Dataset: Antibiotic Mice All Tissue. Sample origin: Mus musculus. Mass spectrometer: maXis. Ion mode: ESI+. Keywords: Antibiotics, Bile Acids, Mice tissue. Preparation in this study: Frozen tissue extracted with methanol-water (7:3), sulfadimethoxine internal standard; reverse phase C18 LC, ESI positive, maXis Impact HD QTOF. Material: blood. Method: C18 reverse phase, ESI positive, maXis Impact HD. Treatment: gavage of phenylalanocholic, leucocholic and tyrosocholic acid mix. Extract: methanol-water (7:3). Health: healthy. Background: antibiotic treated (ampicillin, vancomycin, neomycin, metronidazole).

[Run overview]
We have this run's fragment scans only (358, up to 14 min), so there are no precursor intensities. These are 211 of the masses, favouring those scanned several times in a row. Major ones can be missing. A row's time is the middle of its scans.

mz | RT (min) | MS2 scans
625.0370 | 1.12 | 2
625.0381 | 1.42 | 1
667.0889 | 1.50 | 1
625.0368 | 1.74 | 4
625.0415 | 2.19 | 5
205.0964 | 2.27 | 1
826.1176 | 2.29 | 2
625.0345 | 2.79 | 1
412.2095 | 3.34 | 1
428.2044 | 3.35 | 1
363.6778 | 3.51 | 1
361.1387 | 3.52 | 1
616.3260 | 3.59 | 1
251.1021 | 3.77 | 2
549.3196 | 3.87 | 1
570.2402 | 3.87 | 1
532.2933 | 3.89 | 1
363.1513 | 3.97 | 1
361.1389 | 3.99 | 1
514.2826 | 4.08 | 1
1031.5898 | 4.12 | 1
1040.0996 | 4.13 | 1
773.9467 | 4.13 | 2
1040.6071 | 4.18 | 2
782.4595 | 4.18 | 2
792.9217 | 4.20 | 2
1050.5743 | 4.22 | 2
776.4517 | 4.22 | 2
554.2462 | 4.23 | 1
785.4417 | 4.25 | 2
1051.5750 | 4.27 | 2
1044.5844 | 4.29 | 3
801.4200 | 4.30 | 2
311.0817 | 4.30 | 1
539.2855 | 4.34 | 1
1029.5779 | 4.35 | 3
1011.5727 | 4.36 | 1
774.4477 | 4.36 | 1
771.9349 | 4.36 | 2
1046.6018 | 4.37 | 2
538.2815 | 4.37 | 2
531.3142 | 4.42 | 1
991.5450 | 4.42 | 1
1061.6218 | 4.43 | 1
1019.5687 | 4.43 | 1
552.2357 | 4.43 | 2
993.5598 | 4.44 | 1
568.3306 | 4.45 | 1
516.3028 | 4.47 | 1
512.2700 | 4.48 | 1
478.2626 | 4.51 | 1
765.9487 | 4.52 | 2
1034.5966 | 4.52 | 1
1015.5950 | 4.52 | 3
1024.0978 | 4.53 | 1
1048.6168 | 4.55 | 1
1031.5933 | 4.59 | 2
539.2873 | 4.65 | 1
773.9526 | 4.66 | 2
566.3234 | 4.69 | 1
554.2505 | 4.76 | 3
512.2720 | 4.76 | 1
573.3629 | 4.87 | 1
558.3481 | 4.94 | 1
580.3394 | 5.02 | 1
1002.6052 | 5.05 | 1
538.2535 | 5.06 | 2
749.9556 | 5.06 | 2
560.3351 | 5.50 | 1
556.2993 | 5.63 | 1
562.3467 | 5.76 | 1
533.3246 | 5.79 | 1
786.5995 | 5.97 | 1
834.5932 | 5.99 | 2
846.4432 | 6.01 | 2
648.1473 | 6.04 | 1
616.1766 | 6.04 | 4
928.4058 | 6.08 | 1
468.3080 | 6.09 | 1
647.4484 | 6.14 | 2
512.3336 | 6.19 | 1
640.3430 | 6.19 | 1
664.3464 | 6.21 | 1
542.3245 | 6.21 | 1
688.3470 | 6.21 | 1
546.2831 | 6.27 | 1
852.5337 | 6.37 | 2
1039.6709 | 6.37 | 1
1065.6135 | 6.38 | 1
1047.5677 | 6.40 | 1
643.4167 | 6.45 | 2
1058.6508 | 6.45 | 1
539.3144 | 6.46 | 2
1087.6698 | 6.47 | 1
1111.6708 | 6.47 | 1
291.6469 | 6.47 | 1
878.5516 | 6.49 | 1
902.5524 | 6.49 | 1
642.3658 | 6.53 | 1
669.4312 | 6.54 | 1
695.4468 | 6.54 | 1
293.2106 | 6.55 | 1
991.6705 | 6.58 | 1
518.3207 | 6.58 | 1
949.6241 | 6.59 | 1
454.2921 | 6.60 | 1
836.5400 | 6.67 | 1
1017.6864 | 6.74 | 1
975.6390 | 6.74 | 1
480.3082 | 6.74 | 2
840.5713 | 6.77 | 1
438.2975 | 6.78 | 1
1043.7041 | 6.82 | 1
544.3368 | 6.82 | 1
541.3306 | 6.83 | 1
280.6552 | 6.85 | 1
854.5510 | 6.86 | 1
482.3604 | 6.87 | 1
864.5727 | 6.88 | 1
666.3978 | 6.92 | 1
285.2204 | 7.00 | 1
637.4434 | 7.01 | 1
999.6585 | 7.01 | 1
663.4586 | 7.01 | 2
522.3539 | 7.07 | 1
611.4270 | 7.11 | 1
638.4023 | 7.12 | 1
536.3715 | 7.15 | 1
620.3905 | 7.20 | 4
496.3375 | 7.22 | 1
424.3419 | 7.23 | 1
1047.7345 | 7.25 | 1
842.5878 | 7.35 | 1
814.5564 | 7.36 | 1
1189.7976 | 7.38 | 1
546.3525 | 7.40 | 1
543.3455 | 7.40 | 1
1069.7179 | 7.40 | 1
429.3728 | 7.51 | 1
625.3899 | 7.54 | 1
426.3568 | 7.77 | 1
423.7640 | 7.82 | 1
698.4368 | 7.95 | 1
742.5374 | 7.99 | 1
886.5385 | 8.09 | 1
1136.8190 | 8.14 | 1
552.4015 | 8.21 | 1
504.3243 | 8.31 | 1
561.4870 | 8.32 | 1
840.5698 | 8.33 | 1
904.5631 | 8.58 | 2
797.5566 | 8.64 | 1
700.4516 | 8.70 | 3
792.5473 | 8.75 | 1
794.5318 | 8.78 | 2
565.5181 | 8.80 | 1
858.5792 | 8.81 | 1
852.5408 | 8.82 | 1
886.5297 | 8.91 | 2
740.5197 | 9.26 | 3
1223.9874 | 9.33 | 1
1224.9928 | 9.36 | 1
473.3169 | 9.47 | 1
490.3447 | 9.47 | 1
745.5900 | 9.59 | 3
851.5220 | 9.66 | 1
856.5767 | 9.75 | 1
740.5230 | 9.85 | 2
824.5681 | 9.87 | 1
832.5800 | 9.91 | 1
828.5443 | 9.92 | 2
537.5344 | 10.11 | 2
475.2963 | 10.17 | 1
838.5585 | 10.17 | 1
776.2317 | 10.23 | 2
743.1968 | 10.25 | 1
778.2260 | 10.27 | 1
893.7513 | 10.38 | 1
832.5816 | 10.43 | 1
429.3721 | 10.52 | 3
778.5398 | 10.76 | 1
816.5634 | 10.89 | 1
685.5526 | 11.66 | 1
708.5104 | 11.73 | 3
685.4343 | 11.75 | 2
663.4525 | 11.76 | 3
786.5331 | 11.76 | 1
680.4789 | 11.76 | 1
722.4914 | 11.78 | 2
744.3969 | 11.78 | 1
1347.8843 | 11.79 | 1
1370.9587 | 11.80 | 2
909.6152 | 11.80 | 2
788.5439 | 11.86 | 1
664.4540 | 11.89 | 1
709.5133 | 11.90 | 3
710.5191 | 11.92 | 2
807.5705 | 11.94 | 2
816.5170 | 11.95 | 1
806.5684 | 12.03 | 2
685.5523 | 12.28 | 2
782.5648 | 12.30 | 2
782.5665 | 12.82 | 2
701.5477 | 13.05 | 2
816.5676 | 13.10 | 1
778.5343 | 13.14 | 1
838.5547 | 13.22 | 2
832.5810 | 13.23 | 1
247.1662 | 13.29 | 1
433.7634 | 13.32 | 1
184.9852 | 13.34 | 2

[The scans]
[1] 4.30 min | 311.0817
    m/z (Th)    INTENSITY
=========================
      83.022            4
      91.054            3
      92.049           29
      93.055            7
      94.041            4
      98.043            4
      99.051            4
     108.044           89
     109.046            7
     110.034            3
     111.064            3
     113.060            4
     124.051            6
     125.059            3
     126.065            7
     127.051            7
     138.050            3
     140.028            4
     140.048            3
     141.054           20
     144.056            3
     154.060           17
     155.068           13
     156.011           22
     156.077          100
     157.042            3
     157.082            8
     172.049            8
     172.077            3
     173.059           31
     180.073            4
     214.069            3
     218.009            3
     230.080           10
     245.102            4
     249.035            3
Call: Level 3: C12H14N4O4S | [M+H]+ | Sulfadimethoxine or isomer | COc1nc(NS(=O)(=O)c2ccc(N)cc2)cc(OC)n1 The isomer Sulfadoxine (COc1ncnc(NS(=O)(=O)c2ccc(N)cc2)c1OC) fits about as well.
Peak formulas, by exact mass: 92.049 C6H6N+; 108.044 C6H6NO+; 124.051 C5H6N3O+; 125.059 C7H9O2+; 126.065 C5H8N3O+; 127.051 C5H7N2O2+; 141.054 C7H9O3+; 154.060 C6H8N3O2+; 156.011 C6H6NO2S+; 156.077 C6H10N3O2+; 157.042 C6H9N2OS+; 245.102 C12H13N4O2+ (loss of H2O2S)

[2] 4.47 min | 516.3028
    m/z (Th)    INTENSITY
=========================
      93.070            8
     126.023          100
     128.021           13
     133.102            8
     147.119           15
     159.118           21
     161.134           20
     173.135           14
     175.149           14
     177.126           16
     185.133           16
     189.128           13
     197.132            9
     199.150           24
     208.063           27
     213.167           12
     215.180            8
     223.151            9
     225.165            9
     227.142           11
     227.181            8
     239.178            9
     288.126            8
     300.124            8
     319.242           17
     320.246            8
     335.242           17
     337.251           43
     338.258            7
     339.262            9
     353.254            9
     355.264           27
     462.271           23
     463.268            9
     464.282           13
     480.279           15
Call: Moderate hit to taurohyocholic acid, O=S(=O)(O)CCNC(=O)CCC(C)C1CCC2C3C(O)C(O)C4CC(O)CCC4(C)C3CCC12C; C26H45NO7S as [M+H]+. The formula is firmer than the structure.
Peak formulas, by exact mass: 126.023 C2H8NO3S+; 133.102 C10H13+; 147.119 C8H19S+; 159.118 C12H15+; 161.134 C9H21S+; 173.135 C10H21S+; 175.149 C13H19+; 177.126 C12H17O+; 185.133 C14H17+; 189.128 C13H17O+; 197.132 C15H17+; 199.150 C12H23S+; 208.063 C7H14NO4S+; 213.167 C13H25S+; 215.180 C16H23+; 223.151 C14H23S+; 227.142 C16H19O+; 288.126 C13H22NO4S+; 300.124 C14H22NO4S+; 319.242 C24H31+; 337.251 C24H33O+; 462.271 C26H40NO4S+ (loss of 3 H2O); 480.279 C26H42NO5S+ (loss of 2 H2O)

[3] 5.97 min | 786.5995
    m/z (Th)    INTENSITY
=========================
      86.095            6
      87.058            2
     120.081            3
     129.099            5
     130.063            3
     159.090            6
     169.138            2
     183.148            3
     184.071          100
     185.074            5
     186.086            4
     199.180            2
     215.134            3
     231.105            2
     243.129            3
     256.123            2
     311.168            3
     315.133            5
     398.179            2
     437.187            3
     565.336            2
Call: [M+H]+ of PC 36:2, C44H84NO8P (rule-based lipid annotation). Sum composition; the individual chains are not resolved.
Peak formulas, by exact mass: 86.095 C5H12N+; 315.133 C15H24O5P+

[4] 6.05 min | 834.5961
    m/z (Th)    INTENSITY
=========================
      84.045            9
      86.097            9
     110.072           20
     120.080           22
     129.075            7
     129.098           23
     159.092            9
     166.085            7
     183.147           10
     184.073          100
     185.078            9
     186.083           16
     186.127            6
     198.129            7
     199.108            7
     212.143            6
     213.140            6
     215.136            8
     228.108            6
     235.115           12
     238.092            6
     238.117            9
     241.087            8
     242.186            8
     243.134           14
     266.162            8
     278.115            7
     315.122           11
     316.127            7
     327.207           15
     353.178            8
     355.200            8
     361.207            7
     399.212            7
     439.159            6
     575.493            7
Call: Lipid: PC 40:6 (C48H84NO8P, [M+H]+).
Peak formulas, by exact mass: 84.045 C4H6NO+; 86.097 C5H12N+; 120.080 C8H10N+; 166.085 C9H12NO2+; 186.127 C13H16N+; 198.129 C14H16N+; 199.108 C7H20O4P+; 212.143 C15H18N+; 241.087 C15H13O3+; 243.134 C9H24O5P+; 327.207 C18H32O3P+; 355.200 C19H32O4P+

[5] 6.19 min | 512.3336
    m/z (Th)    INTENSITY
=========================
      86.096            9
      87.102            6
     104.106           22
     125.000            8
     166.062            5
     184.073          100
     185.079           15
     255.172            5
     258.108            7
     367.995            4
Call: Tentatively the lipid LPC 16:0;O (C24H50NO8P, [M+H]+). A better scan would help confirm this.
Peak formulas, by exact mass: 86.096 C5H12N+; 104.106 C5H14NO+; 125.000 C2H6O4P+; 166.062 C5H13NO3P+; 258.108 C8H21NO6P+

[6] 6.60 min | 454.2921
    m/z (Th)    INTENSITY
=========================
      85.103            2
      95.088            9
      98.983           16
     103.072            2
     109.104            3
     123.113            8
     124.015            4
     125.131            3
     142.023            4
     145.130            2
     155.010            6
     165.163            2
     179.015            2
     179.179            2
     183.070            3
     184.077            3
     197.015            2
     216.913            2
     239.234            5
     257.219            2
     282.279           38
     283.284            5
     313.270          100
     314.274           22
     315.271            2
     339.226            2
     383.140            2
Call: LPE 16:0, C21H44NO7P, [M+H]+; lysophosphatidylethanolamine by its class-specific fragments.
Peak formulas, by exact mass: 98.983 H4O4P+; 124.015 C2H7NO3P+; 155.010 C3H8O5P+; 282.279 C18H36NO+

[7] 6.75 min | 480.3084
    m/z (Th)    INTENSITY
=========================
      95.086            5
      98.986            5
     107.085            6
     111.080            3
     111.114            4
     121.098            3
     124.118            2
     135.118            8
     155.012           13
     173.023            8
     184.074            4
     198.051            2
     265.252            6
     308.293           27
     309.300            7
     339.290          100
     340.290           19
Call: LPE 18:1, C23H46NO7P, [M+H]+; lysophosphatidylethanolamine by its class-specific fragments. The chain is known only by its carbons and double bonds.
Peak formulas, by exact mass: 95.086 C7H11+; 107.085 C8H11+; 265.252 C18H33O+; 308.293 C20H38NO+; 339.290 C21H39O3+

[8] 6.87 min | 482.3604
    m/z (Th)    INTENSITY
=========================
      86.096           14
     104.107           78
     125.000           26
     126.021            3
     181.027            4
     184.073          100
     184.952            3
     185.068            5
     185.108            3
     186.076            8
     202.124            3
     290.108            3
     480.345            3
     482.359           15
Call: Likely the lipid LPC O-16:0 (C24H52NO6P, [M+H]+).
Peak formulas, by exact mass: 86.096 C5H12N+; 104.107 C5H14NO+; 125.000 C2H6O4P+; 482.359 precursor

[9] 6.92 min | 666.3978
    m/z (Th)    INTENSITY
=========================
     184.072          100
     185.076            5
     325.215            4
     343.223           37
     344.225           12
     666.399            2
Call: Tentatively the lipid PC 24:2;O3 (C32H60NO11P, [M+H]+).
Peak formulas, by exact mass: 343.223 C15H36O6P+; 666.399 precursor

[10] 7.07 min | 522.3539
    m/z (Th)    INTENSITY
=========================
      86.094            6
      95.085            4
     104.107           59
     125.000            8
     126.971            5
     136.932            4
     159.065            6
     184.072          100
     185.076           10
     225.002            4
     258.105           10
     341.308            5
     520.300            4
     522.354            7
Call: Fragments are those of a lysophosphatidylcholine. Mass fits LPC 18:1, C26H52NO7P, as [M+H]+.
Peak formulas, by exact mass: 95.085 C7H11+; 104.107 C5H14NO+; 125.000 C2H6O4P+; 159.065 C7H11O4+; 522.354 precursor

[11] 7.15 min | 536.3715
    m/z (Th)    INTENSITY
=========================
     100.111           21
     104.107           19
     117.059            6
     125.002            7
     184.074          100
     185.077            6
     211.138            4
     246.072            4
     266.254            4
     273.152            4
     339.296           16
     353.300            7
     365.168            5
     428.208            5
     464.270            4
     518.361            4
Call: LPC 19:1, C27H54NO7P, [M+H]+; lysophosphatidylcholine by its class-specific fragments.
Peak formulas, by exact mass: 100.111 C6H14N+; 104.107 C5H14NO+; 246.072 C6H17NO7P+; 518.361 C27H53NO6P+ (loss of H2O)

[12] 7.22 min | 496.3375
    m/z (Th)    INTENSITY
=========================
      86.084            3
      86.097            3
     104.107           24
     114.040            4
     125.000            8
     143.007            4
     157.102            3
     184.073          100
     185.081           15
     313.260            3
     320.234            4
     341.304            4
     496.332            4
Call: Level 3: LPC 16:0 | C24H50NO7P | [M+H]+.
Peak formulas, by exact mass: 104.107 C5H14NO+; 125.000 C2H6O4P+; 185.081 C9H13O4+; 341.304 C21H41O3+

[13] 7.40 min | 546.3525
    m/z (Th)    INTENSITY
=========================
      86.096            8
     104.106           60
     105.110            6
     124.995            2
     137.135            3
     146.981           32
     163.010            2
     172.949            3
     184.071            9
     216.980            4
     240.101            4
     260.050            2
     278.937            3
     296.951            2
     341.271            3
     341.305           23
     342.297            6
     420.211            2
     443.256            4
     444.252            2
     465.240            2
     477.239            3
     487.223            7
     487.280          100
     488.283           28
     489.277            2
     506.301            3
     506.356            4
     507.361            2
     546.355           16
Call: C26H54NO7P, [M+Na]+: LPC 18:0 or an isomer (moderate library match).
Peak formulas, by exact mass: 86.096 C5H12N+; 104.106 C5H14NO+; 146.981 C2H5NaO4P+; 341.305 C21H41O3+; 487.280 C23H45NaO7P+ (loss of C3H9N); 546.355 precursor

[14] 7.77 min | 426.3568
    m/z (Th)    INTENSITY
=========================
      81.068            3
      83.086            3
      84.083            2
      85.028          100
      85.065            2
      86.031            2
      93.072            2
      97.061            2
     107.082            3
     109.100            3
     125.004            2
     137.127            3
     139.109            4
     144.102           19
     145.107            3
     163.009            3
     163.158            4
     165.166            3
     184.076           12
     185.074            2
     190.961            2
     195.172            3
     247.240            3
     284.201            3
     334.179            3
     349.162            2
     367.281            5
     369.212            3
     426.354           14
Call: acylcarnitine; CAR 18:1; C25H47NO4; [M+H]+.
Peak formulas, by exact mass: 85.028 C4H5O2+; 144.102 C7H14NO2+; 367.281 C22H39O4+ (loss of C3H9N); 426.354 precursor

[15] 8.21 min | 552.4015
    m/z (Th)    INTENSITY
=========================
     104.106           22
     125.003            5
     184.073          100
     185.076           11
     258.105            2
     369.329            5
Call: lysophosphatidylcholine; LPC 20:0; C28H58NO7P; [M+H]+.
Peak formulas, by exact mass: 104.106 C5H14NO+

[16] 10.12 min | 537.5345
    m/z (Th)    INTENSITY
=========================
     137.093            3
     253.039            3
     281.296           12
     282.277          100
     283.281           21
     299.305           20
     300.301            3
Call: [M+H]+ of C34H68N2O2; a weak lead is N-[2-(hexadecanoylamino)ethyl]hexadecanamide, CCCCCCCCCCCCCCCC(=O)NCCNC(=O)CCCCCCCCCCCCCCC or something close to it. Class: Fatty Acyls.
Peak formulas, by exact mass: 281.296 C18H37N2+; 282.277 C18H36NO+; 299.305 C18H39N2O+

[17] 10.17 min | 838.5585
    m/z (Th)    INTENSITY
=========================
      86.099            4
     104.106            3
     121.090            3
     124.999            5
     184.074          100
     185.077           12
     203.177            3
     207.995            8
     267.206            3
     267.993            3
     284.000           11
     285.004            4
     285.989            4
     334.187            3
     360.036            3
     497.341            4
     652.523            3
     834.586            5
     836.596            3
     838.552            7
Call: [M]+ of C46H81NO10P; a weak lead is PC(MonoMe(11,3)/MonoMe(11,3)), CCCc1cc(C)c(CCCCCCCCCCC(=O)OCC(COP(=O)(O)OCC[N+](C)(C)C)OC(=O)CCCCCCCCCCc2oc(CCC)cc2C)o1 or something close to it. Class: Glycerophospholipids.
Peak formulas, by exact mass: 124.999 C2H6O4P+; 838.552 precursor

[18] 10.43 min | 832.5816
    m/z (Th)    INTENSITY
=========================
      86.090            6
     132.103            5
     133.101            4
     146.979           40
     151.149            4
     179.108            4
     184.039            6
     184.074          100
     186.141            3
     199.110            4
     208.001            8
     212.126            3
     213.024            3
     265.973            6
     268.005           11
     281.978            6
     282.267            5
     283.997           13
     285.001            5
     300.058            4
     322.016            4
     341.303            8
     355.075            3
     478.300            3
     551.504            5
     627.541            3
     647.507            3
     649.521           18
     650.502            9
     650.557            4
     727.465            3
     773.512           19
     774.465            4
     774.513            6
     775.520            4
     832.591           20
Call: Likely the lipid PC 40:7 (C48H82NO8P, [M+H]+).
Peak formulas, by exact mass: 132.103 C6H14NO2+; 184.039 C11H6NO2+; 283.997 C10H7NO7P+; 341.303 C21H41O3+; 551.504 C35H67O4+; 773.512 C45H74O8P+ (loss of C3H9N); 832.591 precursor

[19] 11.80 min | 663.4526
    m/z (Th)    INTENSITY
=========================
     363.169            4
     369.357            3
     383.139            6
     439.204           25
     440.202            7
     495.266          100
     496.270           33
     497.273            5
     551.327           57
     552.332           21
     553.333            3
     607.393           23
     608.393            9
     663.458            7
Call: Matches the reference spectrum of Tris(2,4-di-tert-butylphenyl)phosphate. Formula C42H63O4P, ion [M+H]+, structure CC(C)(C)c1ccc(OP(=O)(Oc2ccc(C(C)(C)C)cc2C(C)(C)C)Oc2ccc(C(C)(C)C)cc2C(C)(C)C)c(C(C)(C)C)c1.
Peak formulas, by exact mass: 383.139 C22H24O4P+; 439.204 C26H32O4P+; 495.266 C30H40O4P+; 551.327 C34H48O4P+; 607.393 C38H56O4P+ (loss of C4H8); 663.458 precursor

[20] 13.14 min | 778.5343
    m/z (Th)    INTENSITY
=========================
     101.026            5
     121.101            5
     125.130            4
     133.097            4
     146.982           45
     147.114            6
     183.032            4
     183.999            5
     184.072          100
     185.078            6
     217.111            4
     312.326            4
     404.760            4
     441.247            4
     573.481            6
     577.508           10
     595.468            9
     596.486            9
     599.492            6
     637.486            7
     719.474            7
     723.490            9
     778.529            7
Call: Likely the lipid PC 36:6 (C44H76NO8P, [M+H]+). A better scan would help confirm this.
Peak formulas, by exact mass: 121.101 C9H13+; 183.999 C3H7NO6P+; 637.486 C41H65O5+; 723.490 C41H72O8P+ (loss of C3H5N); 778.529 precursor

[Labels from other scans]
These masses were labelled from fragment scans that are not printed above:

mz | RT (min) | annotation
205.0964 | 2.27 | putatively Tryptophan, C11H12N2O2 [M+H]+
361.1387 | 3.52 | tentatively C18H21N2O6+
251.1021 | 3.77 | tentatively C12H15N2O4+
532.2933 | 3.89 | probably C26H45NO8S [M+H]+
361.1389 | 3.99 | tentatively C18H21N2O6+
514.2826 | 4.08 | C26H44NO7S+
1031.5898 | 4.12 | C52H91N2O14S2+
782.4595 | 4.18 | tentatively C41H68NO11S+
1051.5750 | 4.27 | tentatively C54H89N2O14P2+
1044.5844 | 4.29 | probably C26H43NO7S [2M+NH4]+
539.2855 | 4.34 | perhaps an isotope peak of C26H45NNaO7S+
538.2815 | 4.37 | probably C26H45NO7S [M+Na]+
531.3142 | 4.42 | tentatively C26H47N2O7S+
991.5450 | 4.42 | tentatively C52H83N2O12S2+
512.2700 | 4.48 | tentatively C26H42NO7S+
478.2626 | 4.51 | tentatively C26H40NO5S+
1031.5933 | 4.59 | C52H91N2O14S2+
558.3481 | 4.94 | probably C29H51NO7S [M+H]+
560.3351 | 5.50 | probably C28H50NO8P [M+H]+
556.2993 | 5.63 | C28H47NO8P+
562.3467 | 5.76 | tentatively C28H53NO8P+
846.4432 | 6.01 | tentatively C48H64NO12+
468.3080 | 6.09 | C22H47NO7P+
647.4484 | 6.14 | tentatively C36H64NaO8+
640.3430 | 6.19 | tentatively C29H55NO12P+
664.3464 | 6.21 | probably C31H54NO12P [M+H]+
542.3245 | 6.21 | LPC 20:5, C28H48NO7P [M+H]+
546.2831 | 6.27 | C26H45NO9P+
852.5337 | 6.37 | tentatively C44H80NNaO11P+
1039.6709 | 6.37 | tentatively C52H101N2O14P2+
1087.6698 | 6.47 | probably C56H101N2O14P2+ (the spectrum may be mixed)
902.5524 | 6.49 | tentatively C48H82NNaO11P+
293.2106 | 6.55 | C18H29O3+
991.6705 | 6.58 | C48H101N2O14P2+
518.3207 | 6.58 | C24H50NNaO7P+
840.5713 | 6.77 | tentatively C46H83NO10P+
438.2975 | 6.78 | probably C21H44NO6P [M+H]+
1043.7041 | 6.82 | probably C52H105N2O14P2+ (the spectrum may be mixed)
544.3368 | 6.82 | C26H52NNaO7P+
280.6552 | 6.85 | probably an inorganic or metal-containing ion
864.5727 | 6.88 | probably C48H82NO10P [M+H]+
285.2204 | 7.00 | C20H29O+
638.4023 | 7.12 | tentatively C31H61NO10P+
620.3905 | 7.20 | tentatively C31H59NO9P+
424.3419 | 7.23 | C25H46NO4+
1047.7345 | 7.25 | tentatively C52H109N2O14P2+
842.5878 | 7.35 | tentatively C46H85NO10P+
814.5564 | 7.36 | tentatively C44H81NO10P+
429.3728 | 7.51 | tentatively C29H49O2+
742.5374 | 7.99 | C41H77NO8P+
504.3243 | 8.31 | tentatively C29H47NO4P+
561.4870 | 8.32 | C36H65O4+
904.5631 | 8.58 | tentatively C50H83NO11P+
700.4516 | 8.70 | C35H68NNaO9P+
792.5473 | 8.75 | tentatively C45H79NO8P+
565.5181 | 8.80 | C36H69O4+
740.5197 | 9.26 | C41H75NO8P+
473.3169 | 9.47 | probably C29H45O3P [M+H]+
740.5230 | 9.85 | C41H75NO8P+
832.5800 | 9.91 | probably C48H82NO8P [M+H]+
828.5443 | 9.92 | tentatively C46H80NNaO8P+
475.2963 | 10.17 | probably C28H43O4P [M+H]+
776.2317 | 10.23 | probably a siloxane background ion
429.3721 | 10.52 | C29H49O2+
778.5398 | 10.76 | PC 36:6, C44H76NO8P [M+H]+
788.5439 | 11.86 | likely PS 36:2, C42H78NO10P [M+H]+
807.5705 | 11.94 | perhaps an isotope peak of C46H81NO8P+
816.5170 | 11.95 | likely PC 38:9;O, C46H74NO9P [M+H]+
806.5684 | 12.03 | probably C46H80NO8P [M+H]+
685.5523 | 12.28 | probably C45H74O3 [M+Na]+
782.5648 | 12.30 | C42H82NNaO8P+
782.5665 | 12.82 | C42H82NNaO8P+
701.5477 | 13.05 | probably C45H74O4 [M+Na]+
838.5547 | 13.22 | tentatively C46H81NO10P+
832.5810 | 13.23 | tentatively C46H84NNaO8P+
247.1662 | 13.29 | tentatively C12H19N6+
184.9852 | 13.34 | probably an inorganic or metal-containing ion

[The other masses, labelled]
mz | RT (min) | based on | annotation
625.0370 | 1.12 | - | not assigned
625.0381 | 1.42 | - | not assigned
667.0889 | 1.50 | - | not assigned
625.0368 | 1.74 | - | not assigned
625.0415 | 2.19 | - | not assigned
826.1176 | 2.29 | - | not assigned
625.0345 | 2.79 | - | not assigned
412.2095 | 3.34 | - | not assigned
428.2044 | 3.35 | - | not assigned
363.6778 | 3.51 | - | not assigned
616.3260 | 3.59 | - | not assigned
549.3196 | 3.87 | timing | probably [M+NH4]+ of the molecule that gives 532.2933 (C26H45NO8S)
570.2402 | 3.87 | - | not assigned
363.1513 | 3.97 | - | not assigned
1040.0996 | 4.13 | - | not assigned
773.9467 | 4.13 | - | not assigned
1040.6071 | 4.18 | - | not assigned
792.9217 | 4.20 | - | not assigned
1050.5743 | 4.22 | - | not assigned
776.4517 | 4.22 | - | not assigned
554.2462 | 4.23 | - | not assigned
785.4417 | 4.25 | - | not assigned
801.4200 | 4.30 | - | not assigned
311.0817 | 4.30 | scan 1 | tentatively Sulfadimethoxine or an isomer, C12H14N4O4S [M+H]+, often an added standard
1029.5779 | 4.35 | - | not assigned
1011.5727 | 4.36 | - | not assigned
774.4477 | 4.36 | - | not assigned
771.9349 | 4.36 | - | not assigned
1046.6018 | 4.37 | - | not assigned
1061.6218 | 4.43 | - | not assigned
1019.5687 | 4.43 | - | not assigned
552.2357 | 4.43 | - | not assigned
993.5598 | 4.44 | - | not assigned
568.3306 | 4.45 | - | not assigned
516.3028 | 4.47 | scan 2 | tentatively taurohyocholic acid or an isomer, C26H45NO7S [M+H]+
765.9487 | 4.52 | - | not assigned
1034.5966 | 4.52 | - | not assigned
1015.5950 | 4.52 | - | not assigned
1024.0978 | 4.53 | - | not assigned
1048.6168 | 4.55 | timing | probably [2M+NH4]+ of the molecule that gives 516.3028 (tentatively taurohyocholic acid or an isomer)
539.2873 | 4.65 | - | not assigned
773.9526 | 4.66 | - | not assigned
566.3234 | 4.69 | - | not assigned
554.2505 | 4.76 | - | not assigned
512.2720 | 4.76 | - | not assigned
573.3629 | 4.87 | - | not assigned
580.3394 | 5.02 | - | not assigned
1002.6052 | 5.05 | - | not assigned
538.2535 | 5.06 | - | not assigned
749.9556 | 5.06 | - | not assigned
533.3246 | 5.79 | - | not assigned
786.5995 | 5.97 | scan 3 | PC 36:2, C44H84NO8P [M+H]+
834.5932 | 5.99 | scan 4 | PC 40:6, C48H84NO8P [M+H]+
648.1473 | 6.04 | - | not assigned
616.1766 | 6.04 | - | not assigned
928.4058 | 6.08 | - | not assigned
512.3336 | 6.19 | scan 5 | tentatively LPC 16:0;O, C24H50NO8P [M+H]+
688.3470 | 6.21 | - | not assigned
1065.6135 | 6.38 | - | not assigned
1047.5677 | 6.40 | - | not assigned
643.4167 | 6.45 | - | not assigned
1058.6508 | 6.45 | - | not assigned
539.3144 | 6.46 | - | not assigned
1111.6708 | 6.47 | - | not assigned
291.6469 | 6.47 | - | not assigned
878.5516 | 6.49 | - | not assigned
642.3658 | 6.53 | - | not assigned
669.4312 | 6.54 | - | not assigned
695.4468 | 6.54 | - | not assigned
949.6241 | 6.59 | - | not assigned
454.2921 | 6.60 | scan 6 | LPE 16:0, C21H44NO7P [M+H]+
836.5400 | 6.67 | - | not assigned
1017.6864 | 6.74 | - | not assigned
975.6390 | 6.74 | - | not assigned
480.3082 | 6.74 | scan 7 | LPE 18:1, C23H46NO7P [M+H]+
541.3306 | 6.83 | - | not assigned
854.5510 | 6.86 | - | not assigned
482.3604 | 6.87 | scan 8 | likely LPC O-16:0, C24H52NO6P [M+H]+
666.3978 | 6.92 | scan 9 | tentatively PC 24:2;O3, C32H60NO11P [M+H]+
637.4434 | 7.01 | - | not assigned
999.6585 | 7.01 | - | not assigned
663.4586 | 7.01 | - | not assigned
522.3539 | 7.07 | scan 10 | LPC 18:1, C26H52NO7P [M+H]+
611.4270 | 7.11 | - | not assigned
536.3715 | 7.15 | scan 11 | LPC 19:1, C27H54NO7P [M+H]+
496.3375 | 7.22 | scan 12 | LPC 16:0, C24H50NO7P [M+H]+
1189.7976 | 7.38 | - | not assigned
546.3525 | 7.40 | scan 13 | tentatively LPC 18:0 or an isomer, C26H54NO7P [M+Na]+
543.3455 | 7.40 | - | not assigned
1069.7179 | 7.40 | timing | probably [2M+Na]+ of the molecule that gives 546.3525 (tentatively LPC 18:0 or an isomer)
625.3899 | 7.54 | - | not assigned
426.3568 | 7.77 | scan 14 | CAR 18:1, C25H47NO4 [M+H]+
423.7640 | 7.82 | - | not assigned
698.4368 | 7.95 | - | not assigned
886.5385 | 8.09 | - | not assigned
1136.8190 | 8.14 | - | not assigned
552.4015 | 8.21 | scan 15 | LPC 20:0, C28H58NO7P [M+H]+
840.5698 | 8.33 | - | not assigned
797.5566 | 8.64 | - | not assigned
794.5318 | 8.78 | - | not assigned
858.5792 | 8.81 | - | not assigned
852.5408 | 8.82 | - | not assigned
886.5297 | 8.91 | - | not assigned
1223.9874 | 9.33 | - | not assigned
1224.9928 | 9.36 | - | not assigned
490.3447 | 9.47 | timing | probably [M+NH4]+ of the molecule that gives 473.3169 (C29H45O3P)
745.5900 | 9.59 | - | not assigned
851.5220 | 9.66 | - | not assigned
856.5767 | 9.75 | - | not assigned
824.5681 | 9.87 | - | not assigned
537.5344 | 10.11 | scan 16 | tentatively N-[2-(hexadecanoylamino)ethyl]hexadecanamide or an isomer, C34H68N2O2 [M+H]+, usually a lab contaminant
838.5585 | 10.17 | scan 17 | tentatively PC(MonoMe(11,3)/MonoMe(11,3)) or an isomer, C46H81NO10P [M]+
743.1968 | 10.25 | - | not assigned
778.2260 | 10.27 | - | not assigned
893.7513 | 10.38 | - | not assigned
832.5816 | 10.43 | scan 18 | likely PC 40:7, C48H82NO8P [M+H]+
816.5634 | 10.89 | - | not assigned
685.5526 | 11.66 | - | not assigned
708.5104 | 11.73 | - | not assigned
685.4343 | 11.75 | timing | probably [M+Na]+ of the molecule that gives 663.4525 (putatively Tris(2,4-di-tert-butylphenyl)phosphate), usually a lab contaminant
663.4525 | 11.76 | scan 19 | putatively Tris(2,4-di-tert-butylphenyl)phosphate, C42H63O4P [M+H]+, usually a lab contaminant
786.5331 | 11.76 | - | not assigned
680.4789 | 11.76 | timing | probably [M+NH4]+ of the molecule that gives 663.4525 (putatively Tris(2,4-di-tert-butylphenyl)phosphate), usually a lab contaminant
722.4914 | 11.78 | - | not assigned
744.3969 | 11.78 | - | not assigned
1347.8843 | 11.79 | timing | probably [2M+Na]+ of the molecule that gives 663.4525 (putatively Tris(2,4-di-tert-butylphenyl)phosphate), usually a lab contaminant
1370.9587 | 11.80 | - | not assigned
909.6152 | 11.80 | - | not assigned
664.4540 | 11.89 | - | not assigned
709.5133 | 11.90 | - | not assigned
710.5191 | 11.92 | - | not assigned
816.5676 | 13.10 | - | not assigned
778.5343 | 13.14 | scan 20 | likely PC 36:6, C44H76NO8P [M+H]+
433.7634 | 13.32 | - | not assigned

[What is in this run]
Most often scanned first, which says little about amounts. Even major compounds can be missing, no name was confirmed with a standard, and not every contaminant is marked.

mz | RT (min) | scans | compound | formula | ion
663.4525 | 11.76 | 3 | putatively Tris(2,4-di-tert-butylphenyl)phosphate, usually a lab contaminant | C42H63O4P | [M+H]+
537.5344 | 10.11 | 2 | tentatively N-[2-(hexadecanoylamino)ethyl]hexadecanamide or an isomer, usually a lab contaminant | C34H68N2O2 | [M+H]+
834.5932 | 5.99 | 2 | PC 40:6 | C48H84NO8P | [M+H]+
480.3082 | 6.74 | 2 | LPE 18:1 | C23H46NO7P | [M+H]+
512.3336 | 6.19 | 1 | tentatively LPC 16:0;O | C24H50NO8P | [M+H]+
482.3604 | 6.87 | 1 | likely LPC O-16:0 | C24H52NO6P | [M+H]+
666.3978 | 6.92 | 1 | tentatively PC 24:2;O3 | C32H60NO11P | [M+H]+
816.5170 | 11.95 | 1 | likely PC 38:9;O | C46H74NO9P | [M+H]+
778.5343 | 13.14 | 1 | likely PC 36:6 | C44H76NO8P | [M+H]+
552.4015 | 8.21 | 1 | LPC 20:0 | C28H58NO7P | [M+H]+
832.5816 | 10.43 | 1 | likely PC 40:7 | C48H82NO8P | [M+H]+
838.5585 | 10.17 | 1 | tentatively PC(MonoMe(11,3)/MonoMe(11,3)) or an isomer | C46H81NO10P | [M]+
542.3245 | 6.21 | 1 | LPC 20:5 | C28H48NO7P | [M+H]+
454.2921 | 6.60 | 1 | LPE 16:0 | C21H44NO7P | [M+H]+
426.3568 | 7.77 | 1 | CAR 18:1 | C25H47NO4 | [M+H]+
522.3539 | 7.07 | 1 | LPC 18:1 | C26H52NO7P | [M+H]+
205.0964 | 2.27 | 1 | putatively Tryptophan | C11H12N2O2 | [M+H]+
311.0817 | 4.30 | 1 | tentatively Sulfadimethoxine or an isomer, often an added standard | C12H14N4O4S | [M+H]+
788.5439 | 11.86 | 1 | likely PS 36:2 | C42H78NO10P | [M+H]+
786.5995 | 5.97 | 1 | PC 36:2 | C44H84NO8P | [M+H]+
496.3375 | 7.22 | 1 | LPC 16:0 | C24H50NO7P | [M+H]+
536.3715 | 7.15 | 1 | LPC 19:1 | C27H54NO7P | [M+H]+
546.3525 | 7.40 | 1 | tentatively LPC 18:0 or an isomer | C26H54NO7P | [M+Na]+
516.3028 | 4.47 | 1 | tentatively taurohyocholic acid or an isomer | C26H45NO7S | [M+H]+